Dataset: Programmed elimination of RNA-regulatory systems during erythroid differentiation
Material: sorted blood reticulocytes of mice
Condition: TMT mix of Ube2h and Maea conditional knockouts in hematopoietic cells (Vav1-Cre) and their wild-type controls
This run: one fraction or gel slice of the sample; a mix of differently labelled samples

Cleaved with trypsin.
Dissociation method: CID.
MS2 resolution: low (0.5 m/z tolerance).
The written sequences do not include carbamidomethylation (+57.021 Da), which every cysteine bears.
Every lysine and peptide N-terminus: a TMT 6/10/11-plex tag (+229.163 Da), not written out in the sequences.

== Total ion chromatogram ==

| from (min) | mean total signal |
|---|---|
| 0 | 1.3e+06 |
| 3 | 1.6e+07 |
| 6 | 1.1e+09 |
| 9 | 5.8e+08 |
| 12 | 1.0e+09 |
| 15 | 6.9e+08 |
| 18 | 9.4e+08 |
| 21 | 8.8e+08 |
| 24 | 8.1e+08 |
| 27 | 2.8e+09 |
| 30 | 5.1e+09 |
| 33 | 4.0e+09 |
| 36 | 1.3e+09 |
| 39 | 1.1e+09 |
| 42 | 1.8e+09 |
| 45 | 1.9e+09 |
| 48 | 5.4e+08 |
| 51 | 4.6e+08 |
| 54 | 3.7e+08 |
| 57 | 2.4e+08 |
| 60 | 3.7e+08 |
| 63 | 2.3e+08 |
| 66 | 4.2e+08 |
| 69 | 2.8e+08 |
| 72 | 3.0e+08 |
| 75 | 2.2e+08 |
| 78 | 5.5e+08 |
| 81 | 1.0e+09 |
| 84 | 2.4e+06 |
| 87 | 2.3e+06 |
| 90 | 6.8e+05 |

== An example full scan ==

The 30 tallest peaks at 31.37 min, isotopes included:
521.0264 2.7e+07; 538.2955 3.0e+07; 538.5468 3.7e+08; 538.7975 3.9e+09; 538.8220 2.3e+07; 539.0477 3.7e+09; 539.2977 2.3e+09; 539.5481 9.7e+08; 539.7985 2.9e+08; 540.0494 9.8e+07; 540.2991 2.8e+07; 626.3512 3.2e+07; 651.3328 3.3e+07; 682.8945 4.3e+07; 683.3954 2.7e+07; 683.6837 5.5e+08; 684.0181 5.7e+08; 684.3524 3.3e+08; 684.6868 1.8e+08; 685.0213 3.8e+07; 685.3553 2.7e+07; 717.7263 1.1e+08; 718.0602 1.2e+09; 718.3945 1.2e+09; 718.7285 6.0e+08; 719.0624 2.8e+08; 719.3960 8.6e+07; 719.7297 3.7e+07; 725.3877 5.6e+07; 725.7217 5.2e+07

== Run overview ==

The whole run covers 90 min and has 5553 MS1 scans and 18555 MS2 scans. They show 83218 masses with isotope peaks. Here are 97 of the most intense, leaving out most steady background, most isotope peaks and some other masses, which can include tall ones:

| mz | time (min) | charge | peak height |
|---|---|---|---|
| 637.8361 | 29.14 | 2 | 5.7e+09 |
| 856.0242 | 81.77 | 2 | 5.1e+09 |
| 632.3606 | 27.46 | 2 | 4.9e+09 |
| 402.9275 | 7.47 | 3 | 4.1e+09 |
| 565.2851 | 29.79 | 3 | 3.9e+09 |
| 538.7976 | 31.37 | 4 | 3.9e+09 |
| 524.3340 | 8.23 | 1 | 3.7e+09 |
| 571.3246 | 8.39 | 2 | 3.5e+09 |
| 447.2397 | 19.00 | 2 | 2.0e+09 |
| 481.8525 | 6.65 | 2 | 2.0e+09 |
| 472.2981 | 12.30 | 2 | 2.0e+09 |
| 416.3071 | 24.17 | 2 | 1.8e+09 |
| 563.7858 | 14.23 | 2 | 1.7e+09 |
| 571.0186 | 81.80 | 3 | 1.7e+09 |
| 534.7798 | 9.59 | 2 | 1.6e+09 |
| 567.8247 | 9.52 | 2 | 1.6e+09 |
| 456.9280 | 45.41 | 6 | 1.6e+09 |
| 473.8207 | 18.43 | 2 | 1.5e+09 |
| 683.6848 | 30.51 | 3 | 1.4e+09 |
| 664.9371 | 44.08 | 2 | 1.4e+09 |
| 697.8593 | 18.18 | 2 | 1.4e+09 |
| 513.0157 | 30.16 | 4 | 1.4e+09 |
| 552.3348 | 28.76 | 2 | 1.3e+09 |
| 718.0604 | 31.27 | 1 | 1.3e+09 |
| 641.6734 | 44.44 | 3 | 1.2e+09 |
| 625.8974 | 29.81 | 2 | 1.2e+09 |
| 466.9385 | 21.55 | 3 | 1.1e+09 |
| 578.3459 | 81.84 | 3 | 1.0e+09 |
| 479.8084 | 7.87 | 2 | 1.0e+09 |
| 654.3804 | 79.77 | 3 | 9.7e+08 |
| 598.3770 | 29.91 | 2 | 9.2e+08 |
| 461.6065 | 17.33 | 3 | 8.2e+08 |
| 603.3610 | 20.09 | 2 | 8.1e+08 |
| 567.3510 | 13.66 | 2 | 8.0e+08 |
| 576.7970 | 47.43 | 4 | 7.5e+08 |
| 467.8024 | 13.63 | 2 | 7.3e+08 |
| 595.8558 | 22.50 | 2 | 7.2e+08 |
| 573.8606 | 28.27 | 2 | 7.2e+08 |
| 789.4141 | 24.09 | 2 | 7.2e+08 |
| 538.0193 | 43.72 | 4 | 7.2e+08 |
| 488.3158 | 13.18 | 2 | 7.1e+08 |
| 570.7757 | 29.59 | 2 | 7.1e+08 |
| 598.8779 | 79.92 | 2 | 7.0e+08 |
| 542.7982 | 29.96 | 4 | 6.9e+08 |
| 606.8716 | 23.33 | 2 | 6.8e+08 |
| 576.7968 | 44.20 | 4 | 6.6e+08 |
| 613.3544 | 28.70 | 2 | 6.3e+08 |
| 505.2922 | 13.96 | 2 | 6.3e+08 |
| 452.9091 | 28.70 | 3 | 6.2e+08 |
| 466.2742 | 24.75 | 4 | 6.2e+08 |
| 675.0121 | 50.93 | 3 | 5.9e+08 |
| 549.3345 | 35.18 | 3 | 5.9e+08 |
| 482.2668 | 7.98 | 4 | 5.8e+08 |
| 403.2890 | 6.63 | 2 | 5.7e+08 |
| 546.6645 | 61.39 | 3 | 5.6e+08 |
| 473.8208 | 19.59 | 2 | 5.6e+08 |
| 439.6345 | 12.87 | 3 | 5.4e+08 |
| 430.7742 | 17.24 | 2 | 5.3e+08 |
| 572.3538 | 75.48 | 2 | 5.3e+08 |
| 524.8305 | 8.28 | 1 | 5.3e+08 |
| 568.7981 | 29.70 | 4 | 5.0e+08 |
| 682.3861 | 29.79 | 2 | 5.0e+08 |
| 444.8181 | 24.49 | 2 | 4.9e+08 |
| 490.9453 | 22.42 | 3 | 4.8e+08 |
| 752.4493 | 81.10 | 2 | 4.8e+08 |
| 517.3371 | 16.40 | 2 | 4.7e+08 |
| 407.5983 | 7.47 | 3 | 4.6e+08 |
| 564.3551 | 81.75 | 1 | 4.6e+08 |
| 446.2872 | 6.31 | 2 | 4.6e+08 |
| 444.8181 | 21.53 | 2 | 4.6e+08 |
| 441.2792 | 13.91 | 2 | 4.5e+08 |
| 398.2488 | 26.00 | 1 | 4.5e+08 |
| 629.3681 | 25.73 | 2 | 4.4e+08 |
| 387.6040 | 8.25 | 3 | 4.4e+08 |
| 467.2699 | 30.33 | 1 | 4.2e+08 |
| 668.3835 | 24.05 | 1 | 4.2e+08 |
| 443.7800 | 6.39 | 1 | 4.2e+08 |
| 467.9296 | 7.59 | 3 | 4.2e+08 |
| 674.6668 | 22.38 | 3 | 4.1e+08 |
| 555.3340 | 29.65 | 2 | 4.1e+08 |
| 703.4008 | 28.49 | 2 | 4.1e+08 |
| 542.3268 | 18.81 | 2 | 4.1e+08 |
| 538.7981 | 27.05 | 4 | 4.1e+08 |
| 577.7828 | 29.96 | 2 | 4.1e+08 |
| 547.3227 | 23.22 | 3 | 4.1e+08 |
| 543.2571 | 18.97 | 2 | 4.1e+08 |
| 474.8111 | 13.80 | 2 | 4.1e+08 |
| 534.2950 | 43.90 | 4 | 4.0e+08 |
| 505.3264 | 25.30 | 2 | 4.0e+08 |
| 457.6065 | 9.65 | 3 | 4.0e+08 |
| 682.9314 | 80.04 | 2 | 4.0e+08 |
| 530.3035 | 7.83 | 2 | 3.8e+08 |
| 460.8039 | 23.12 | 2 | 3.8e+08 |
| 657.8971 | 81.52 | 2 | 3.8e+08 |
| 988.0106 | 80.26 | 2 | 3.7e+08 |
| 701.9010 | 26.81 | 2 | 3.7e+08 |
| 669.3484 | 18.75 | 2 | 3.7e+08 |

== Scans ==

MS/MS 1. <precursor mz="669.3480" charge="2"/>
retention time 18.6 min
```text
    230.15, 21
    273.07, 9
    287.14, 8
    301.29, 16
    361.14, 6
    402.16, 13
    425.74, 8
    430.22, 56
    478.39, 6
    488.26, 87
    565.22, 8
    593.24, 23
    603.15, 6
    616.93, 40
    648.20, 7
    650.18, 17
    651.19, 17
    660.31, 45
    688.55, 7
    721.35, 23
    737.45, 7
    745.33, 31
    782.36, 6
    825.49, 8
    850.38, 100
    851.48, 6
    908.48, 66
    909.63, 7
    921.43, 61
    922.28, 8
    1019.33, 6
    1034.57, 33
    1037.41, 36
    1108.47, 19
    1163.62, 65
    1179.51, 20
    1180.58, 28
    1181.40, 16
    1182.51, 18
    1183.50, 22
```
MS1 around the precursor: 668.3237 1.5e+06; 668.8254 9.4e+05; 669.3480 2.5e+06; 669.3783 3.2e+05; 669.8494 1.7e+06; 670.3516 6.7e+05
Candidate: AEYGAEALER [near certain]
Source protein: Hemoglobin subunit alpha (Hba, P01942) (or a close relative)
Assigned peaks: a1 (273.07), y2-NH3 (287.14), b1 (301.29), a2 (402.16), b2 (430.22), y4 (488.26), a3 (565.22), b3 (593.24), b4 (650.18), p-H2O++ (660.31), b5 (721.35), y7 (745.33), b6 (850.38), b6 isotope (851.48), y8 (908.48), y8 isotope (909.63), b7 (921.43), b7 isotope (922.28), y9-H2O (1019.33), b8 (1034.57), y9 (1037.41), b9 (1163.62)

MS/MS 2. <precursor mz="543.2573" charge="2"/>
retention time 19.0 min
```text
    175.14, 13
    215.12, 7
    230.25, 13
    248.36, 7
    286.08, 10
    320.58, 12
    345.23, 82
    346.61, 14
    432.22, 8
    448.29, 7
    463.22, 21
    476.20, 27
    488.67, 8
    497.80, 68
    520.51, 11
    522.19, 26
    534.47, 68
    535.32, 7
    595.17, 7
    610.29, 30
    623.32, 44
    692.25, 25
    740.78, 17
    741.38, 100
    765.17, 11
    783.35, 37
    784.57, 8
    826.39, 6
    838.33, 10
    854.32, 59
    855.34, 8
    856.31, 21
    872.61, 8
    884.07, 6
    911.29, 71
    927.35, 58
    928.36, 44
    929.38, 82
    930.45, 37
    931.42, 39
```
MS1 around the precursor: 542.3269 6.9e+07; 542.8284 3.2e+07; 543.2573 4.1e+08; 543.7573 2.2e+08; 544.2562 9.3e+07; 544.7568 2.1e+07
Candidate: DMFCAGR [near certain]
Source protein: T-complex protein 1 subunit eta (Cct7, P80313)
Assigned peaks: y1 (175.14), y2-NH3 (215.12), y3-NH3 (286.08), b1 (345.23), a2 (448.29), y4 (463.22), b2 (476.20), p-H2O++ (534.47), y5 (610.29), b3 (623.32), y6 (741.38), b4 (783.35), a5 (826.39), b5 (854.32), b5 isotope (855.34), b6 (911.29)

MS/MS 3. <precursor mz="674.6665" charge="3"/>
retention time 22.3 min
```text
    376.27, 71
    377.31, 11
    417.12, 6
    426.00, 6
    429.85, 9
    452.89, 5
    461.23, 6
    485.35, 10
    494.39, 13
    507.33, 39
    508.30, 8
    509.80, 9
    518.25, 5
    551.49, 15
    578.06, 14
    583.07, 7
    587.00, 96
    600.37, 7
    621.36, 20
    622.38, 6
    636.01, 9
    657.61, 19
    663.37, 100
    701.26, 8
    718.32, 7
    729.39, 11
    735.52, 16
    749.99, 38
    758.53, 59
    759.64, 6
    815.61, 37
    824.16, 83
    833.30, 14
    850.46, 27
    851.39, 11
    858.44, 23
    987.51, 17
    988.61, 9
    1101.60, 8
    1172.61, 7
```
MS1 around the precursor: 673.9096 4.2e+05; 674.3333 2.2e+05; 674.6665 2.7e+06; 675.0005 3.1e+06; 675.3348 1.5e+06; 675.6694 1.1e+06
Candidate: LAADEEENADNNMK [near certain]
Source protein: Transferrin receptor protein 1 (Tfrc, Q62351)
Assigned peaks: y1 (376.27), y1 isotope (377.31), y5++ (426.00), b6++ (429.85), y6++ (461.23), b3 (485.35), b7++ (494.39), y2 (507.33), y2 isotope (508.30), y7++ (518.25), b8++ (551.49), b9-H2O++ (578.06), y8++ (583.07), b9++ (587.00), b4 (600.37), y3 (621.36), y3 isotope (622.38), b11++ (701.26), y4-NH3 (718.32), b5 (729.39), y4 (735.52), b12++ (758.53), b13++ (824.16), y5 (850.46), y5 isotope (851.39), b6 (858.44), b7 (987.51), b7 isotope (988.61), b8 (1101.60), b9 (1172.61)

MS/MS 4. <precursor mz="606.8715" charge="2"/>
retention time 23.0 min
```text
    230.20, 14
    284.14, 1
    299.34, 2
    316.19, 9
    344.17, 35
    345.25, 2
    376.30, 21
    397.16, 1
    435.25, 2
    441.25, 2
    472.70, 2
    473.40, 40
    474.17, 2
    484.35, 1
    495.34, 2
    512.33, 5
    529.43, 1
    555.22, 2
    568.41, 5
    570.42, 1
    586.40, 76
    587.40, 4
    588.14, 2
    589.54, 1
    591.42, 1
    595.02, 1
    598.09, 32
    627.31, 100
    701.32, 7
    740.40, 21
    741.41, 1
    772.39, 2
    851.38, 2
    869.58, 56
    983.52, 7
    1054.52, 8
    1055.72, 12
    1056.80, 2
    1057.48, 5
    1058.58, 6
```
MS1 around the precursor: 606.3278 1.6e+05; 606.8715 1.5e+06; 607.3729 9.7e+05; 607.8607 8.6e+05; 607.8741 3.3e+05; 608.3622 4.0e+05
Candidate: NPADLPK [near certain]
Source protein: Elongation factor 2 (Eef2, P58252)
Assigned peaks: a1 (316.19), b1 (344.17), y1 (376.30), y2 (473.40), b3 (512.33), y3-H2O (568.41), y3 (586.40), y3 isotope (587.40), p-H2O++ (598.09), b4 (627.31), y4 (701.32), b5 (740.40), b5 isotope (741.41), y5 (772.39), y6 (869.58)

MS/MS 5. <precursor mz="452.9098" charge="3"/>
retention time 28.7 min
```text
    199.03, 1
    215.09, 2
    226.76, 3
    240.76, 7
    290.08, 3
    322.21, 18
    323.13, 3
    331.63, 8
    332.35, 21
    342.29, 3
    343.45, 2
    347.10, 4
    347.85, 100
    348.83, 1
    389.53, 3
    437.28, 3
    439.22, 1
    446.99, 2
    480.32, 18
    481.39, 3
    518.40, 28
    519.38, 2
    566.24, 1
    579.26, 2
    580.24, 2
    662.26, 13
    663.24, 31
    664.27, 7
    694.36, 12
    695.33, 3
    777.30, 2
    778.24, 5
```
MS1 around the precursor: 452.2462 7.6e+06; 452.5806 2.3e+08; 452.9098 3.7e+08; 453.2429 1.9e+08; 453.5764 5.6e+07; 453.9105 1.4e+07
Candidate: LHVDPEN(deam)FR [near certain]
Source protein: Hemoglobin subunit beta-1 (Hbb-b1, P02088) (or a close relative)
Assigned peaks: b2++ (240.76), b3++ (290.08), y2 (322.21), y5++ (332.35), b4++ (347.85), y6++ (389.53), y3 (437.28), p-H2O+++ (446.99), b2 (480.32), b2 isotope (481.39), b7++ (518.40), y4 (566.24), b3 (579.26), y5 (663.24), y5 isotope (664.27), b4 (694.36), b4 isotope (695.33), y6 (778.24)

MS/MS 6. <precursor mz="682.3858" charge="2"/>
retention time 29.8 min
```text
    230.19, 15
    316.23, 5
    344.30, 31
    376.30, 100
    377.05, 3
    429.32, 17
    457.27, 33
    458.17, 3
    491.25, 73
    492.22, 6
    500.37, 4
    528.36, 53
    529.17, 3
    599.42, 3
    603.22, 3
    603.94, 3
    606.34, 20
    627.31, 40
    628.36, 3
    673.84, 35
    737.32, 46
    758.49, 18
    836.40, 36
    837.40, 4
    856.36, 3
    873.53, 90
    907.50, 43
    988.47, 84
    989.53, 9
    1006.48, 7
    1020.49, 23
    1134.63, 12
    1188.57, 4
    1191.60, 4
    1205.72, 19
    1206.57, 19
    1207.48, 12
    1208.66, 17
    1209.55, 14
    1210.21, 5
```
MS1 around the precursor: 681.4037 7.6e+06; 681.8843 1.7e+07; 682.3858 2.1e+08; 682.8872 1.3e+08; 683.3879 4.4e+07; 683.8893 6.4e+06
Candidate: NLAVMDDK [near certain]
Source protein: Spectrin alpha chain, erythrocytic 1 (Spta1, P08032)
Assigned peaks: a1 (316.23), b1 (344.30), y1 (376.30), a2 (429.32), b2 (457.27), b2 isotope (458.17), y2 (491.25), y2 isotope (492.22), a3 (500.37), b3 (528.36), b3 isotope (529.17), a4 (599.42), y3 (606.34), b4 (627.31), b4 isotope (628.36), p-H2O++ (673.84), y4 (737.32), b5 (758.49), y5 (836.40), y5 isotope (837.40), b6-NH3 (856.36), b6 (873.53), y6 (907.50), b7 (988.47), b7 isotope (989.53), y7 (1020.49)

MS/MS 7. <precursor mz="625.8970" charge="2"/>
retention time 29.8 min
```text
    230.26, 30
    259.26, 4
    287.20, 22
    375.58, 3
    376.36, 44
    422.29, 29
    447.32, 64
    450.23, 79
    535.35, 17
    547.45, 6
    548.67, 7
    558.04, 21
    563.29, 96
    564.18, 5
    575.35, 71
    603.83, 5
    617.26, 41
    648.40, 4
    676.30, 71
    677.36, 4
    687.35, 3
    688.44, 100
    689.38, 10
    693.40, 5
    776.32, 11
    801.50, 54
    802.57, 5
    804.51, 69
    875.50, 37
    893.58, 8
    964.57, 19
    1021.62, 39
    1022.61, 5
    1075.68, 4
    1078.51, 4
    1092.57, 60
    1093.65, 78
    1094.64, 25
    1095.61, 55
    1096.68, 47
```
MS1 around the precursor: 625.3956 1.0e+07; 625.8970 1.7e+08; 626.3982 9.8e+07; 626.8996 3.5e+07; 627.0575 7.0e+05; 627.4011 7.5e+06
Candidate: GYILQAK [near certain]
Source protein: Glutamate--cysteine ligase regulatory subunit (Gclm, O09172)
Assigned peaks: a1 (259.26), b1 (287.20), y1 (376.36), a2 (422.29), y2 (447.32), b2 (450.23), a3 (535.35), b3 (563.29), b3 isotope (564.18), y3 (575.35), p-H2O++ (617.26), a4 (648.40), b4 (676.30), b4 isotope (677.36), y4 (688.44), y4 isotope (689.38), y5 (801.50), y5 isotope (802.57), b5 (804.51), b6 (875.50), y6 (964.57)

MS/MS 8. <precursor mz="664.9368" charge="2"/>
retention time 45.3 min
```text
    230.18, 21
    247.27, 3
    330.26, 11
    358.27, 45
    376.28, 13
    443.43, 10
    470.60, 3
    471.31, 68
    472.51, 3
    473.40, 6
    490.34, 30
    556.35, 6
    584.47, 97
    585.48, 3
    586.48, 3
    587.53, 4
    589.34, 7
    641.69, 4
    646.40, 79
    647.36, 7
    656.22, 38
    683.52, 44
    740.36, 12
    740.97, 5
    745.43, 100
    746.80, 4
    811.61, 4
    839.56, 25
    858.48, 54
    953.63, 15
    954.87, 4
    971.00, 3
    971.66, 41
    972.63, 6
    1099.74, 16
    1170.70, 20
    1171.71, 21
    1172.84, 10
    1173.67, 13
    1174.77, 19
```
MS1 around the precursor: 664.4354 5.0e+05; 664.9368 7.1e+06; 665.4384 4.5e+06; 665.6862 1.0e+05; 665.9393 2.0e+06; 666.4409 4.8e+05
Candidate: QLIVGVNK [very likely] or QILVGVNK [long shot]
The I/L forms fit the peaks equally well.
Source protein: Elongation factor 1-alpha 1 (Eef1a1, P10126) (or a close relative)
Assigned peaks for the first candidate: a1 (330.26), b1 (358.27), y1 (376.28), a2 (443.43), b2 (471.31), y2-NH3 (473.40), y2 (490.34), a3 (556.35), b3 (584.47), b3 isotope (585.48), y3 (589.34), y4 (646.40), y4 isotope (647.36), p-H2O++ (656.22), b4 (683.52), b5 (740.36), y5 (745.43), a6 (811.61), b6 (839.56), y6 (858.48), b7 (953.63), y7 (971.66), y7 isotope (972.63)

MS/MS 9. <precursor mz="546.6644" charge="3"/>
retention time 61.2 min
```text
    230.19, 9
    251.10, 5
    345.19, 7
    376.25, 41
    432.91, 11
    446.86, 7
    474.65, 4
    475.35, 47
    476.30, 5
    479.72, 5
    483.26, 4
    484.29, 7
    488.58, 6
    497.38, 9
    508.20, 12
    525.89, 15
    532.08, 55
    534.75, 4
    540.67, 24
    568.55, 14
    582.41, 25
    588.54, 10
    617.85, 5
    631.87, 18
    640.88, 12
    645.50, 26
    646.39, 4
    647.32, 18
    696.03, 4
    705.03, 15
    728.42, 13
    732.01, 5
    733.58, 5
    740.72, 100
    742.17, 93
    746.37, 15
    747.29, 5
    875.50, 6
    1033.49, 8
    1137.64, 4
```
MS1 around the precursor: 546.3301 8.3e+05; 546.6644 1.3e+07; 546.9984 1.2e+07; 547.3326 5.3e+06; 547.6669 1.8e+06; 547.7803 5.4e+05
Candidate: DRPFFTGLVK [near certain]
Source protein: Nucleoside diphosphate kinase (Nme1nme2, E9PZF0)
Assigned peaks: b2++ (251.10), b1 (345.19), y1 (376.25), b5++ (446.86), y2 (475.35), y2 isotope (476.30), b2-H2O (483.26), b2-NH3 (484.29), b6++ (497.38), b7++ (525.89), p-H2O+++ (540.67), b8++ (582.41), y3 (588.54), b9++ (631.87), y4 (645.50), y4 isotope (646.39), y9++ (647.32), b4-NH3 (728.42), y5 (746.37), y5 isotope (747.29), b7-NH3 (1033.49), y8 (1137.64)

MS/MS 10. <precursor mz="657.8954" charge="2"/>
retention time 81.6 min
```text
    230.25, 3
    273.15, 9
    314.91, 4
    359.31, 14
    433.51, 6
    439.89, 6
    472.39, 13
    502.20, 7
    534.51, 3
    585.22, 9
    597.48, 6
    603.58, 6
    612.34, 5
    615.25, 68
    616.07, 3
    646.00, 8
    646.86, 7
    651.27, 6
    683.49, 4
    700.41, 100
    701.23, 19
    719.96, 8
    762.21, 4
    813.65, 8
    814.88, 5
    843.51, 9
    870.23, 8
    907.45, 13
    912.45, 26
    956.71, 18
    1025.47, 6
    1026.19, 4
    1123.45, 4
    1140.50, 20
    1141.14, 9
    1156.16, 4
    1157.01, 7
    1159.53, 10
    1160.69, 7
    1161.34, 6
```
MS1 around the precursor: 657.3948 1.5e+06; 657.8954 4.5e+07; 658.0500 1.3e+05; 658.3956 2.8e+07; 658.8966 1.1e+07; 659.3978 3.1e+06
Candidate: EIIDLVLDR [near certain]
Source protein: Tubulin alpha-1A chain (Tuba1a, P68369) (or a close relative)
Assigned peaks: y2-NH3 (273.15), b1 (359.31), b2 (472.39), y4 (502.20), b3 (585.22), y5-H2O (597.48), y5 (615.25), y5 isotope (616.07), b4 (700.41), b4 isotope (701.23), b5 (813.65), y7 (843.51), b6 (912.45), y8 (956.71), b7 (1025.47), b8 (1140.50)

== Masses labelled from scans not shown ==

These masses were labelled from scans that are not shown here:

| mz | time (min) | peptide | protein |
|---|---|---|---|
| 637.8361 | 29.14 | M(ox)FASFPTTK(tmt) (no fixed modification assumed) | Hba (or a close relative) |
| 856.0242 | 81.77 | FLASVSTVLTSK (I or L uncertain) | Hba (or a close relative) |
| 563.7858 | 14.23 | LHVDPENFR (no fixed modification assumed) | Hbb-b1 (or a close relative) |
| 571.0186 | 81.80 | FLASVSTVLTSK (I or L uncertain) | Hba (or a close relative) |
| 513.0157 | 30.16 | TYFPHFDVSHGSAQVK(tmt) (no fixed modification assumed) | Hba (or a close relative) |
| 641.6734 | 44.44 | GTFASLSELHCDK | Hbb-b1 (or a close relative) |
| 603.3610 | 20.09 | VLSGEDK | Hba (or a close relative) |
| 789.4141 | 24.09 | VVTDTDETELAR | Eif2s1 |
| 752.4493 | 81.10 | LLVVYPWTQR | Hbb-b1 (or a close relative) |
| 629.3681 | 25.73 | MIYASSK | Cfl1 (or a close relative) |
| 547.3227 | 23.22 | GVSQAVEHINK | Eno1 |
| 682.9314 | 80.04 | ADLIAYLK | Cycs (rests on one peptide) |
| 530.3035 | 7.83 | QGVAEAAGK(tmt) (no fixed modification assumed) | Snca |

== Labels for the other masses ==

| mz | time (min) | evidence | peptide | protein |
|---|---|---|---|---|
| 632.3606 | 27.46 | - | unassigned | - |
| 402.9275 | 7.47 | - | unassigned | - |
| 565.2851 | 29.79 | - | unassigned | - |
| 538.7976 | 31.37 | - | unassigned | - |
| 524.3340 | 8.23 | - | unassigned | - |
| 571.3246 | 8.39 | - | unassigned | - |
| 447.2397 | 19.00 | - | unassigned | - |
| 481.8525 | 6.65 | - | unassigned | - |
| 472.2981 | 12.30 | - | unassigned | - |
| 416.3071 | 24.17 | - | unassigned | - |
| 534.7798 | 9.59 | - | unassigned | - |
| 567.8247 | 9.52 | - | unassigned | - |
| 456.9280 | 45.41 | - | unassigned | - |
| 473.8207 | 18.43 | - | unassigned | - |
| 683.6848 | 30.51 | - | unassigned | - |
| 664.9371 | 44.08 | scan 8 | QLIVGVNK | Eef1a1 (or a close relative) |
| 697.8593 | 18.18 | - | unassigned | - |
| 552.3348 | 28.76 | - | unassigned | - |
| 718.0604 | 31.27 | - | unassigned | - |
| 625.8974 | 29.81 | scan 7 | GYILQAK | Gclm |
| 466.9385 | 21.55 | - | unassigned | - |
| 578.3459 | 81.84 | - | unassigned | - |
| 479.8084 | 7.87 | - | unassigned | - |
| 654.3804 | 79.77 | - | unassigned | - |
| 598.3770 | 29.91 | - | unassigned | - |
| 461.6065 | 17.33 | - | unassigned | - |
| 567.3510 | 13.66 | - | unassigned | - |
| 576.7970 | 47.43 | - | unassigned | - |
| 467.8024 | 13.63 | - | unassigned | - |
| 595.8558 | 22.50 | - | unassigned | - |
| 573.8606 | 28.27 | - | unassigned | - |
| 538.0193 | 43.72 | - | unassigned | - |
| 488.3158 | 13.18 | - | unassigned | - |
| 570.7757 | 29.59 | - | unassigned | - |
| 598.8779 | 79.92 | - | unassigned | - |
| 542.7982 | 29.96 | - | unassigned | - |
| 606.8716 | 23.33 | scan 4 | NPADLPK | Eef2 |
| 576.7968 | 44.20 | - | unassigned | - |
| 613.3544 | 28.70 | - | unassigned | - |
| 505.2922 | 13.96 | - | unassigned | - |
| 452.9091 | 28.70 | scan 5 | LHVDPEN(deam)FR | Hbb-b1 (or a close relative) |
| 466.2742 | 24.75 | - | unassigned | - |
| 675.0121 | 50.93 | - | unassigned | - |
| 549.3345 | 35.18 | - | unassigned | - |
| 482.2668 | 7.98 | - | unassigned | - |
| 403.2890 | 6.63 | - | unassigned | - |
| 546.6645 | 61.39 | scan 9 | DRPFFTGLVK | Nme1nme2 |
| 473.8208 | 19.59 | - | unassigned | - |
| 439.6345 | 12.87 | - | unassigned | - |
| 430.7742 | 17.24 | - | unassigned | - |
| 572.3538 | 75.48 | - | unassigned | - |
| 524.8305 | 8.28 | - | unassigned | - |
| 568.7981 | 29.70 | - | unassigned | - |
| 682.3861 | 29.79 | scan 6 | NLAVMDDK | Spta1 |
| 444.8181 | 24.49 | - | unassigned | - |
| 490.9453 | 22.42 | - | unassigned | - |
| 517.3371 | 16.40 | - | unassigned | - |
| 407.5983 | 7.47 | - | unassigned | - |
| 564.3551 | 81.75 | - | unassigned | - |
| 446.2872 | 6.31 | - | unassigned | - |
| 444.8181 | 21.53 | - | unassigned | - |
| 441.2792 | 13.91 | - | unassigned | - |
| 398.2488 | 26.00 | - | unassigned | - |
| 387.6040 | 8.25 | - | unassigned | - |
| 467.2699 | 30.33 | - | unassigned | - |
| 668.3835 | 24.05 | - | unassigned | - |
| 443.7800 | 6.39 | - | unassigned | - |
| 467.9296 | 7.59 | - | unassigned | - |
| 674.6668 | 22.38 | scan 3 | LAADEEENADNNMK | Tfrc |
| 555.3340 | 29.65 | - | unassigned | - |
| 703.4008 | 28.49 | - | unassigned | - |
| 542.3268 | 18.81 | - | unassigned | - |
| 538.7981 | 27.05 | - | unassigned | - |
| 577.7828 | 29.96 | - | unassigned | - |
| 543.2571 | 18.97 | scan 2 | DMFCAGR | Cct7 |
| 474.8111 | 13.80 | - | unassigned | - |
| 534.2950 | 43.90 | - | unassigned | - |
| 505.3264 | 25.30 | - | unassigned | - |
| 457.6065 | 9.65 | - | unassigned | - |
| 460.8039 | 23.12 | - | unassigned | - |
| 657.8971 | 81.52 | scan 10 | EIIDLVLDR | Tuba1a (or a close relative) |
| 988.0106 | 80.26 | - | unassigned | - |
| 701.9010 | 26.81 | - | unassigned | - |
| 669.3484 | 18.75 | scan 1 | AEYGAEALER | Hba (or a close relative) |

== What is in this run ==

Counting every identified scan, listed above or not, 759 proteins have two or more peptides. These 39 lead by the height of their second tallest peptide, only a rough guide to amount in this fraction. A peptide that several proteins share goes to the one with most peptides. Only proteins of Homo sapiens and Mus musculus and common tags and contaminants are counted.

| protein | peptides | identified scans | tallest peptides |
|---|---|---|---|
| Hemoglobin subunit alpha (Hba, P01942) | 20 | 46 | 5.7e+09 5.1e+09 1.4e+09 |
| Hemoglobin subunit beta-1 (Hbb-b1, P02088) | 25 | 94 | 1.7e+09 1.2e+09 4.8e+08 |
| Spectrin alpha chain, erythrocytic 1 (Spta1, P08032) | 28 | 42 | 5.0e+08 3.7e+08 2.2e+08 |
| Transferrin receptor protein 1 (Tfrc, Q62351) | 6 | 11 | 4.1e+08 3.3e+08 3.7e+06 |
| Elongation factor 2 (Eef2, P58252) | 6 | 6 | 6.8e+08 2.3e+08 5.3e+07 |
| Heat shock protein HSP 90-alpha (Hsp90aa1, P07901) | 9 | 20 | 2.0e+08 1.8e+08 5.4e+07 |
| Ankyrin-1 (Ank1, Q02357) | 20 | 24 | 2.8e+08 1.5e+08 1.3e+08 |
| L-lactate dehydrogenase A chain (Ldha, P06151) | 4 | 4 | 2.0e+08 1.5e+08 1.4e+07 |
| Talin-1 (Tln1, P26039) | 24 | 30 | 1.6e+08 1.2e+08 1.2e+08 |
| Spectrin beta chain, erythrocytic (Sptb, P15508) | 15 | 16 | 3.7e+08 1.2e+08 8.9e+07 |
| Polyadenylate-binding protein 1 (Pabpc1, P29341) | 6 | 8 | 1.9e+08 1.2e+08 4.0e+07 |
| Ubiquitin-like modifier-activating enzyme 1 (Uba1, Q02053) | 4 | 5 | 2.3e+08 1.1e+08 2.1e+06 |
| Small ribosomal subunit protein uS8 (Rps15a, P62245) | 3 | 5 | 1.4e+08 1.1e+08 1.2e+07 |
| Peroxiredoxin-like 2A (Prxl2a, Q9CYH2) | 3 | 5 | 1.4e+08 1.1e+08 1.5e+06 |
| Keratin, type II cytoskeletal 2 epidermal (KRT2, P35908, Homo sapiens), a common contaminant | 8 | 8 | 1.4e+08 9.5e+07 1.7e+07 |
| Microtubule-associated protein RP/EB family member 1 (Mapre1, Q61166) | 3 | 3 | 1.4e+08 9.5e+07 2.2e+06 |
| Alpha-enolase (Eno1, P17182) | 3 | 5 | 4.1e+08 9.3e+07 5.0e+07 |
| Valine--tRNA ligase (Vars1, Q9Z1Q9) | 4 | 4 | 2.5e+08 8.4e+07 8.2e+07 |
| Multifunctional protein CAD (Cad, B2RQC6) | 8 | 8 | 1.2e+08 7.7e+07 1.3e+07 |
| Glutathione S-transferase Mu 5 (Gstm5, P48774) | 3 | 5 | 9.4e+07 7.1e+07 5.1e+06 |
| Peroxiredoxin-2 (Prdx2, Q61171) | 3 | 6 | 8.6e+08 7.0e+07 1.1e+06 |
| Elongation factor 1-alpha 1 (Eef1a1, P10126) (or a close relative) | 8 | 14 | 1.4e+09 6.8e+07 2.1e+07 |
| Purine nucleoside phosphorylase (Pnp, P23492) | 6 | 6 | 1.8e+08 6.6e+07 6.1e+07 |
| Lysine--tRNA ligase (Kars1, Q99MN1) | 3 | 3 | 1.0e+08 6.4e+07 1.7e+06 |
| Large ribosomal subunit protein uL2 (Rpl8, P62918) | 6 | 6 | 3.1e+08 6.2e+07 1.7e+06 |
| AP-2 complex subunit alpha-1 (Ap2a1, P17426) | 7 | 8 | 1.3e+08 6.1e+07 4.4e+07 |
| Endoplasmic reticulum chaperone BiP (Hspa5, P20029) | 6 | 6 | 9.6e+07 6.1e+07 3.9e+07 |
| Guanine deaminase (Gda, Q9R111) | 4 | 4 | 1.4e+08 5.5e+07 1.7e+07 |
| Heat shock cognate 71 kDa protein (Hspa8, P63017) | 7 | 22 | 6.3e+07 5.3e+07 1.5e+07 |
| Eukaryotic translation initiation factor 5 (Eif5, P59325) | 3 | 4 | 5.9e+07 5.3e+07 1.6e+06 |
| Eukaryotic translation initiation factor 5A-1 (Eif5a, P63242) (or a close relative) | 3 | 3 | 1.1e+08 5.1e+07 1.4e+07 |
| Methionine--tRNA ligase, cytoplasmic (Mars1, Q68FL6) | 8 | 8 | 6.0e+07 4.9e+07 8.8e+06 |
| Tubulin alpha-1A chain (Tuba1a, P68369) (or a close relative) | 8 | 8 | 3.8e+08 4.9e+07 4.3e+07 |
| Keratin, type I cytoskeletal 10 (KRT10, P13645, Homo sapiens), a common contaminant | 4 | 4 | 2.2e+08 4.9e+07 5.3e+06 |
| Keratin, type I cytoskeletal 9 (KRT9, P35527, Homo sapiens), a common contaminant | 9 | 11 | 1.1e+08 4.5e+07 3.1e+07 |
| Keratin, type II cytoskeletal 1 (KRT1, P04264, Homo sapiens), a common contaminant | 9 | 11 | 1.2e+08 4.5e+07 1.8e+07 |
| Transitional endoplasmic reticulum ATPase (Vcp, Q01853) | 6 | 7 | 8.3e+07 4.5e+07 2.0e+07 |
| Uroporphyrinogen decarboxylase (Urod, P70697) | 3 | 6 | 7.4e+07 4.3e+07 3.9e+06 |
| Alpha-adducin (Add1, Q9QYC0) | 4 | 4 | 8.5e+07 4.3e+07 2.0e+07 |

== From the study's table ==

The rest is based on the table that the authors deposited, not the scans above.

## Mouse blood reticulocyte proteome after hematopoietic deletion of the CTLH subunit Maea (1 to 229 of 458)

Reticulocytes were sorted from the blood of mice lacking Maea in hematopoietic cells (Vav1-Cre deletion) and from wild-type controls. MAEA is one of the two RING-domain subunits that form the catalytic core of the CTLH (GID) ubiquitin ligase; the other is RMND5A. During terminal erythroid differentiation this ligase is thought to remove many RNA-regulatory proteins.

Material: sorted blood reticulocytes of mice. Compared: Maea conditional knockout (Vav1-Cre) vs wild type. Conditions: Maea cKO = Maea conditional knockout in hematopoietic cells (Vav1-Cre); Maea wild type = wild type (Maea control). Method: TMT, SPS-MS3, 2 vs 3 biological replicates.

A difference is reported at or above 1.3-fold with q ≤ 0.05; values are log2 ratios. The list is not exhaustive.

Of 2672 proteins tested, 343 were higher and 115 lower in “Maea cKO” than in “Maea wild type”.

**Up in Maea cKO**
* Tns1 – Tensin-1; +3.6, 2/2 agree
* Aamp – Angio-associated migratory protein; +3.6, 2/2 agree
* Sec14l1 – SEC14-like protein 1; +3.5, 2/2 agree
* Mkln1 – Muskelin; +3.2, 2/2 agree
* Cks2 – Cyclin-dependent kinases regulatory subunit 2; +2.8, 2/2 agree
* Cdk1 – Cyclin-dependent kinase 1; +2.6, 2/2 agree
* Tjp1 – Tight junction protein 1; +2.5, 2/2 agree
* Nufip2 – FMR1-interacting protein NUFIP2; +2.3, 2/2 agree
* Gmpr – GMP reductase 1; +2.3, 2/2 agree
* Pum1 – Pumilio homolog 1; +2.2, 2/2 agree
* Csde1 – Cold shock domain-containing protein E1; +2.0, 2/2 agree
* Usp32 – Ubiquitin carboxyl-terminal hydrolase 32; +1.9, 2/2 agree
* Caprin1 – Caprin-1; +1.8, 2/2 agree
* Uri1 – Unconventional prefoldin RPB5 interactor; +1.8, 2/2 agree
* Ncl – Nucleolin; +1.7, 2/2 agree
* Cdk2 – Cyclin-dependent kinase 2; +1.7, 2/2 agree
* Edc3 – Enhancer of mRNA-decapping protein 3; +1.7, 2/2 agree
* Lsm12 – Protein LSM12; +1.7, 2/2 agree
* Ddx6 – Probable ATP-dependent RNA helicase DDX6; +1.7, 2/2 agree
* Ubap2 – Ubiquitin-associated protein 2; +1.7, 2/2 agree
* Ankhd1 – Ankyrin repeat and KH domain-containing 1; +1.6, 2/2 agree
* Helz – Probable helicase with zinc finger domain; +1.6, 2/2 agree
* Snrpd3 – Small nuclear ribonucleoprotein Sm D3; +1.6, 2/2 agree
* Atxn2l – Ataxin-2-like protein; +1.6, 2/2 agree
* Rpap3 – RNA polymerase II-associated protein 3; +1.6, 2/2 agree
* Otud4 – OTU domain-containing protein 4; +1.6, 2/2 agree
* Dock11 – Dedicator of cytokinesis protein 11; +1.5, 2/2 agree
* Atxn2 – Ataxin-2; +1.5, 2/2 agree
* Arfip1 – Arfaptin-1; +1.5, 2/2 agree
* Pkm – Pyruvate kinase PKM; +1.5, 2/2 agree
* Camsap2 – Calmodulin-regulated spectrin-associated protein 2; +1.5, 2/2 agree
* Cluh – Clustered mitochondria protein homolog; +1.5, 2/2 agree
* Ppat – Amidophosphoribosyltransferase; +1.4, 2/2 agree
* Gvin1 – Interferon-induced very large GTPase 1; +1.4, 2/2 agree
* Clip1 – CAP-Gly domain-containing linker protein 1; +1.4, 2/2 agree
* Gid8 – Glucose-induced degradation protein 8 homolog; +1.4, 2/2 agree
* Ranbp10 – Ran-binding protein 10; +1.4, 2/2 agree
* Ythdf1 – YTH domain-containing family protein 1; +1.4, 2/2 agree
* Fyb1 – FYN-binding protein 1; +1.4, 2/2 agree
* Hspbp1 – Hsp70-binding protein 1; +1.4, 2/2 agree
* Dicer1 – Endoribonuclease Dicer; +1.4, 2/2 agree
* Fxr1 – RNA-binding protein FXR1; +1.4, 2/2 agree
* Txlna – Alpha-taxilin; +1.3, 2/2 agree
* Dstn – Destrin; +1.3, 2/2 agree
* Pih1d1 – PIH1 domain-containing protein 1; +1.3, 2/2 agree
* Golga2 – Golgin subfamily A member 2; +1.3, 2/2 agree
* Fxr2 – Fragile X mental retardation syndrome-related protein 2; +1.3, 2/2 agree
* Strap – Serine-threonine kinase receptor-associated protein; +1.3, 2/2 agree
* Gch1 – GTP cyclohydrolase 1; +1.3, 2/2 agree
* Bicd2 – Protein bicaudal D homolog 2; +1.3, 2/2 agree
* Itch – E3 ubiquitin-protein ligase Itchy; +1.2, 2/2 agree
* G3bp2 – Ras GTPase-activating protein-binding protein 2; +1.2, 2/2 agree
* Fdps – Farnesyl pyrophosphate synthase; +1.2, 2/2 agree
* Tnrc6b – Trinucleotide repeat-containing gene 6B protein; +1.2, 2/2 agree
* Mtf1 – Metal regulatory transcription factor 1; +1.2, 2/2 agree
* Aftph – Aftiphilin; +1.2, 2/2 agree
* Gemin5 – Gem-associated protein 5; +1.2, 2/2 agree
* Cep85 – Centrosomal protein of 85 kDa; +1.2, 2/2 agree
* Rexo2 – Oligoribonuclease, mitochondrial; +1.2, 2/2 agree
* Sec24b – Sec24-related gene family, member B (S. cerevisiae); +1.2, 2/2 agree
* Dnmt1 – DNA (cytosine-5)-methyltransferase 1; +1.2, 2/2 agree
* Prxl2a – Peroxiredoxin-like 2 activated in M-CSF stimulated monocytes; +1.2, 2/2 agree
* Mat2a – S-adenosylmethionine synthase isoform type-2; +1.2, 2/2 agree
* Clasp2 – CLIP-associating protein 2; +1.2, 2/2 agree
* Pum2 – Pumilio homolog 2; +1.2, 2/2 agree
* Wdr26 – WD repeat-containing protein 26; +1.1, 2/2 agree
* Prrc2c – Protein PRRC2C; +1.1, 2/2 agree
* Ankrd44 – Serine/threonine-protein phosphatase 6 regulatory ankyrin repeat subunit B; +1.1, 2/2 agree
* Srpk2 – SRSF protein kinase 2; +1.1, 2/2 agree
* Tab2 – TGF-beta-activated kinase 1 and MAP3K7-binding protein 2; +1.1, 2/2 agree
* Nasp – Nuclear autoantigenic sperm protein; +1.1, 2/2 agree
* Clasp1 – CLIP-associating protein 1; +1.1, 2/2 agree
* Znf598 – E3 ubiquitin-protein ligase ZNF598; +1.1, 2/2 agree
* Cd2ap – CD2-associated protein; +1.1, 2/2 agree
* Ubap2l – Ubiquitin-associated protein 2-like; +1.1, 2/2 agree
* Synrg – Synergin gamma; +1.1, 2/2 agree
* Mia3 – Transport and Golgi organization protein 1 homolog; +1.1, 2/2 agree
* Adss2 – Adenylosuccinate synthetase isozyme 2; +1.1, 2/2 agree
* Prmt3 – Protein arginine N-methyltransferase 3; +1.1, 2/2 agree
* Eif4enif1 – Eukaryotic translation initiation factor 4E transporter; +1.1, 2/2 agree
* Upf1 – Regulator of nonsense transcripts 1; +1.1, 2/2 agree
* Srpra – Signal recognition particle receptor subunit alpha; +1.0, 2/2 agree
* Pex14 – Peroxisomal membrane protein PEX14; +1.0, 2/2 agree
* Cnot2 – CCR4-NOT transcription complex subunit 2; +1.0, 2/2 agree
* Serpinb6a – Serine (or cysteine) peptidase inhibitor, clade B, member 6a; +1.0, 2/2 agree
* Dnaja1 – DnaJ homolog subfamily A member 1; +1.0, 2/2 agree
* Fip1l1 – Pre-mRNA 3'-end-processing factor FIP1; +1.0, 2/2 agree
* Tfg – TFG protein; +1.0, 2/2 agree
* Tdrd3 – Tudor domain-containing protein 3; +1.0, 2/2 agree
* Fryl – FRY-like transcription coactivator; +1.0, 2/2 agree
* Septin9 – Septin-9; +1.0, 2/2 agree
* Numb – Protein numb homolog; +1.0, 2/2 agree
* Mia2 – Melanoma inhibitory activity protein 2; +1.0, 2/2 agree
* Abcf2 – ATP-binding cassette sub-family F member 2; +1.0, 2/2 agree
* Srpk1 – SRSF protein kinase 1; +1.0, 2/2 agree
* Gmps – GMP synthase [glutamine-hydrolyzing]; +1.0, 2/2 agree
* Washc2 – WASH complex subunit 2; +1.0, 2/2 agree
* Sorbs1 – Sorbin and SH3 domain-containing protein 1; +1.0, 2/2 agree
* Ypel5 – Protein yippee-like 5; +1.0, 2/2 agree
* Gemin2 – Gem-associated protein 2; +1.0, 2/2 agree
* Pan3 – PAN2-PAN3 deadenylation complex subunit Pan3; +1.0, 2/2 agree
* Paip2 – Polyadenylate-binding protein-interacting protein 2; +1.0, 2/2 agree
* Txlng – Gamma-taxilin; +0.9, 2/2 agree
* Zc3h7a – Zinc finger CCCH type-containing 7 A; +0.9, 2/2 agree
* Limd1 – LIM domain-containing protein 1; +0.9, 2/2 agree
* Cnot9 – CCR4-NOT transcription complex subunit 9; +0.9, 2/2 agree
* Larp4 – La-related protein 4; +0.9, 2/2 agree
* Syncrip – Heterogeneous nuclear ribonucleoprotein Q; +0.9, 2/2 agree
* Cnn3 – Calponin-3; +0.9, 2/2 agree
* Micall2 – MICAL-like protein 2; +0.9, 2/2 agree
* Top3b – DNA topoisomerase 3-beta-1; +0.9, 2/2 agree
* Fubp1 – Far upstream element-binding protein 1; +0.9, 2/2 agree
* Hnrnpr – Heterogeneous nuclear ribonucleoprotein R; +0.9, 2/2 agree
* Isyna1 – Inositol-3-phosphate synthase 1; +0.9, 2/2 agree
* Ripk1 – Receptor-interacting serine/threonine-protein kinase 1; +0.9, 2/2 agree

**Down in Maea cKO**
* Maea – E3 ubiquitin-protein transferase MAEA; -4.9, 2/2 agree
* Rmnd5a – E3 ubiquitin-protein ligase RMND5A; -1.9, 2/2 agree
* Cd36 – Platelet glycoprotein 4; -1.7, 2/2 agree
* Sqor – Sulfide:quinone oxidoreductase, mitochondrial; -1.2, 2/2 agree
* Q8BGC1 – UPF0489 protein C5orf22 homolog; -1.2, 2/2 agree
* Ssna1 – Microtubule nucleation factor SSNA1; -1.1, 2/2 agree
* Ube2b – Ubiquitin-conjugating enzyme E2 B; -1.1, 2/2 agree
* Asns – Asparagine synthetase [glutamine-hydrolyzing]; -1.0, 2/2 agree
* Dcaf12 – DDB1- and CUL4-associated factor 12; -1.0, 2/2 agree
* Ahsp – Alpha-hemoglobin-stabilizing protein; -1.0, 2/2 agree
* Fth1 – Ferritin heavy chain; -1.0, 2/2 agree
* Ecd – Protein ecdysoneless homolog; -1.0, 2/2 agree
* Sh2d4a – SH2 domain-containing protein 4A; -0.9, 2/2 agree
* Ctsl – Procathepsin L; -0.9, 2/2 agree
* Ftl1 – Ferritin; -0.9, 2/2 agree
* Pkhd1l1 – Fibrocystin-L; -0.9, 2/2 agree
* Cryl1 – Lambda-crystallin homolog; -0.9, 2/2 agree
* Ca1 – Carbonic anhydrase 1; -0.9, 2/2 agree
* Herc6 – E3 ISG15--protein ligase Herc6; -0.8, 2/2 agree
* Trim10 – Tripartite motif-containing protein 10; -0.8, 2/2 agree
* Tspan8 – Tetraspanin-8; -0.8, 2/2 agree
* Hbb-y – Globin b1; -0.8, 2/2 agree
* Prcp – Lysosomal Pro-X carboxypeptidase; -0.8, 2/2 agree
* Ube2h – Ubiquitin-conjugating enzyme E2 H; -0.8, 2/2 agree
* Ankle1 – Ankyrin repeat and LEM domain-containing protein 1; -0.8, 2/2 agree
* Trim12c – Tripartite motif-containing 12C; -0.8, 2/2 agree
* Afmid – Kynurenine formamidase; -0.8, 2/2 agree
* Lpin2 – Phosphatidate phosphatase; -0.8, 2/2 agree
* Sod1 – Superoxide dismutase [Cu-Zn]; -0.7, 2/2 agree
* Tifa – TRAF-interacting protein with FHA domain-containing protein A; -0.7, 2/2 agree
* Nqo2 – Ribosyldihydronicotinamide dehydrogenase [quinone]; -0.7, 2/2 agree
* Pdpk1 – 3-phosphoinositide-dependent protein kinase 1; -0.7, 2/2 agree
* Gale – UDP-glucose 4-epimerase; -0.7, 2/2 agree
* AK157302 – cDNA sequence AK157302; -0.7, 2/2 agree
* Gstt1 – Glutathione S-transferase theta-1; -0.7, 2/2 agree
* Rab3il1 – Guanine nucleotide exchange factor for Rab-3A; -0.7, 2/2 agree
* Tango2 – Transport and Golgi organization 2 homolog; -0.6, 2/2 agree
* Fam107b – Protein FAM107B; -0.6, 2/2 agree
* Rbbp7 – Histone-binding protein RBBP7; -0.6, 2/2 agree
* Farsa – Phenylalanine--tRNA ligase alpha subunit; -0.6, 2/2 agree
* Klhl25 – Kelch-like protein 25; -0.6, 2/2 agree
* Wdr81 – WD repeat-containing protein 81; -0.6, 2/2 agree
* Tbcel – Tubulin-specific chaperone cofactor E-like protein; -0.6, 2/2 agree
* Fbxw2 – F-box protein FWD2; -0.6, 2/2 agree
* Adi1 – Acireductone dioxygenase; -0.6, 2/2 agree
* Hbb-bh1 – Hemoglobin subunit beta-H1; -0.6, 2/2 agree
* Rpa2 – Replication protein A 32 kDa subunit; -0.6, 2/2 agree
* Naxe – NAD(P)H-hydrate epimerase; -0.6, 2/2 agree
* Ppih – Peptidyl-prolyl cis-trans isomerase; -0.6, 2/2 agree
* Sri – Sorcin; -0.6, 2/2 agree
* Rangap1 – Ran GTPase-activating protein 1; -0.6, 2/2 agree
* Eipr1 – EARP and GARP complex-interacting protein 1; -0.6, 2/2 agree
* Hectd4 – HECT domain E3 ubiquitin protein ligase 4; -0.6, 2/2 agree
* Dcaf6 – DDB1- and CUL4-associated factor 6; -0.5, 2/2 agree
* Ogt – UDP-N-acetylglucosamine--peptide N-acetylglucosaminyltransferase 110 kDa subunit; -0.5, 2/2 agree
* Rpa3 – Replication protein A 14 kDa subunit; -0.5, 2/2 agree
* Riok3 – Serine/threonine-protein kinase RIO3; -0.5, 2/2 agree
* Wdr91 – WD repeat-containing protein 91; -0.5, 2/2 agree
* Stmn2 – Stathmin-2; -0.5, 2/2 agree
* Selenbp1 – Methanethiol oxidase; -0.5, 2/2 agree
* Cmpk2 – UMP-CMP kinase 2, mitochondrial; -0.5, 2/2 agree
* Calm3 – Calmodulin-3; -0.5, 2/2 agree
* Eif2ak1 – Eukaryotic translation initiation factor 2-alpha kinase 1; -0.5, 2/2 agree
* Telo2 – Telomere length regulation protein TEL2 homolog; -0.5, 2/2 agree
* Q8C5K5 – Uncharacterized protein CXorf38 homolog; -0.5, 2/2 agree
* Ube2l6 – Ubiquitin/ISG15-conjugating enzyme E2 L6; -0.5, 2/2 agree
* Ybx3 – Y-box-binding protein 3; -0.5, 2/2 agree
* Nudt19 – Acyl-coenzyme A diphosphatase NUDT19; -0.5, 2/2 agree
* Ctsb – Cathepsin B; -0.5, 2/2 agree
* Llgl1 – Lethal(2) giant larvae protein homolog 1; -0.5, 2/2 agree
* Ccndbp1 – Cyclin-D1-binding protein 1; -0.5, 2/2 agree
* Slc25a51 – Mitochondrial nicotinamide adenine dinucleotide transporter SLC25A51; -0.5, 2/2 agree
* Mdh1 – Malate dehydrogenase, cytoplasmic; -0.5, 2/2 agree
* Csk – Tyrosine-protein kinase CSK; -0.5, 2/2 agree
* Aagab – Alpha- and gamma-adaptin-binding protein p34; -0.5, 2/2 agree
* Pycard – Apoptosis-associated speck-like protein containing a CARD; -0.5, 2/2 agree
* Txndc9 – Thioredoxin domain-containing protein 9; -0.5, 2/2 agree
* Gtpbp2 – GTP-binding protein 2; -0.5, 2/2 agree
* Naca – Nascent polypeptide-associated complex subunit alpha, muscle-specific form; -0.5, 2/2 agree
* Dhrs11 – Dehydrogenase/reductase SDR family member 11; -0.5, 2/2 agree
* Dlgap5 – Disks large-associated protein 5; -0.5, 2/2 agree
* Slc43a3 – Equilibrative nucleobase transporter 1; -0.5, 2/2 agree
* Aldh1a7 – Aldehyde dehydrogenase, cytosolic 1; -0.5, 2/2 agree
* Kxd1 – 60S ribosomal protein L40; -0.5, 2/2 agree
* Cbr1 – Carbonyl reductase [NADPH] 1; -0.5, 2/2 agree
* Rpl26 – Large ribosomal subunit protein uL24; -0.4, 2/2 agree
* Mettl26 – Methyltransferase-like 26; -0.4, 2/2 agree
* Stmn1 – Stathmin; -0.4, 2/2 agree
* Map2k3 – Dual specificity mitogen-activated protein kinase kinase 3; -0.4, 2/2 agree
* Rplp0 – Large ribosomal subunit protein uL10; -0.4, 2/2 agree
* Rpl27 – Large ribosomal subunit protein eL27; -0.4, 2/2 agree
* Farsb – Phenylalanine--tRNA ligase beta subunit; -0.4, 2/2 agree
* Rplp2 – Large ribosomal subunit protein P2; -0.4, 2/2 agree
* Ctsd – Cathepsin D; -0.4, 2/2 agree
* Stard10 – START domain-containing protein 10; -0.4, 2/2 agree
* Scrn3 – Secernin-3; -0.4, 2/2 agree
* Fahd1 – Oxaloacetate tautomerase FAHD1, mitochondrial; -0.4, 2/2 agree
* Fn3k – Fructosamine-3-kinase; -0.4, 2/2 agree
* Trim58 – E3 ubiquitin-protein ligase TRIM58; -0.4, 2/2 agree
* Sh3glb1 – Endophilin-B1; -0.4, 2/2 agree
* Rpl37a – Large ribosomal subunit protein eL43; -0.4, 2/2 agree
* Fbxo9 – F-box only protein 9; -0.4, 2/2 agree
* Alad – Delta-aminolevulinic acid dehydratase; -0.4, 2/2 agree
* Rnf14 – E3 ubiquitin-protein ligase RNF14; -0.4, 2/2 agree
* Hba-a1 – Alpha globin 1; -0.4, 2/2 agree
* Pgm2 – Phosphopentomutase; -0.4, 2/2 agree
* Rb1cc1 – RB1-inducible coiled-coil protein 1; -0.4, 2/2 agree
* Myo1d – Unconventional myosin-Id; -0.4, 2/2 agree
* Trak2 – Trafficking protein, kinesin-binding 2; -0.4, 2/2 agree
* Ezr – Ezrin; -0.4, 2/2 agree
* Bag1 – BAG family molecular chaperone regulator 1; -0.4, 2/2 agree
* Prkar2b – cAMP-dependent protein kinase type II-beta regulatory subunit; -0.4, 2/2 agree
* Naprt – Nicotinate phosphoribosyltransferase; -0.4, 2/2 agree
* Rpl22 – Large ribosomal subunit protein eL22; -0.4, 2/2 agree

Rmnd5a, MAEA's RING partner, falls alongside Maea itself. Meanwhile, stress granule and P-body proteins accumulate, including Nufip2, Caprin1, Ddx6, Edc3, Lsm12, Atxn2 and Pum1, together with the CTLH-associated proteins Mkln1 and Wdr26. Cdk1, Cdk2, Cks2 and nucleolin are also higher, and ferritin, carbonic anhydrase 1 and Ahsp lower. The cell-cycle proteins may partly reflect a less mature mix of reticulocytes in knockout blood rather than direct substrates.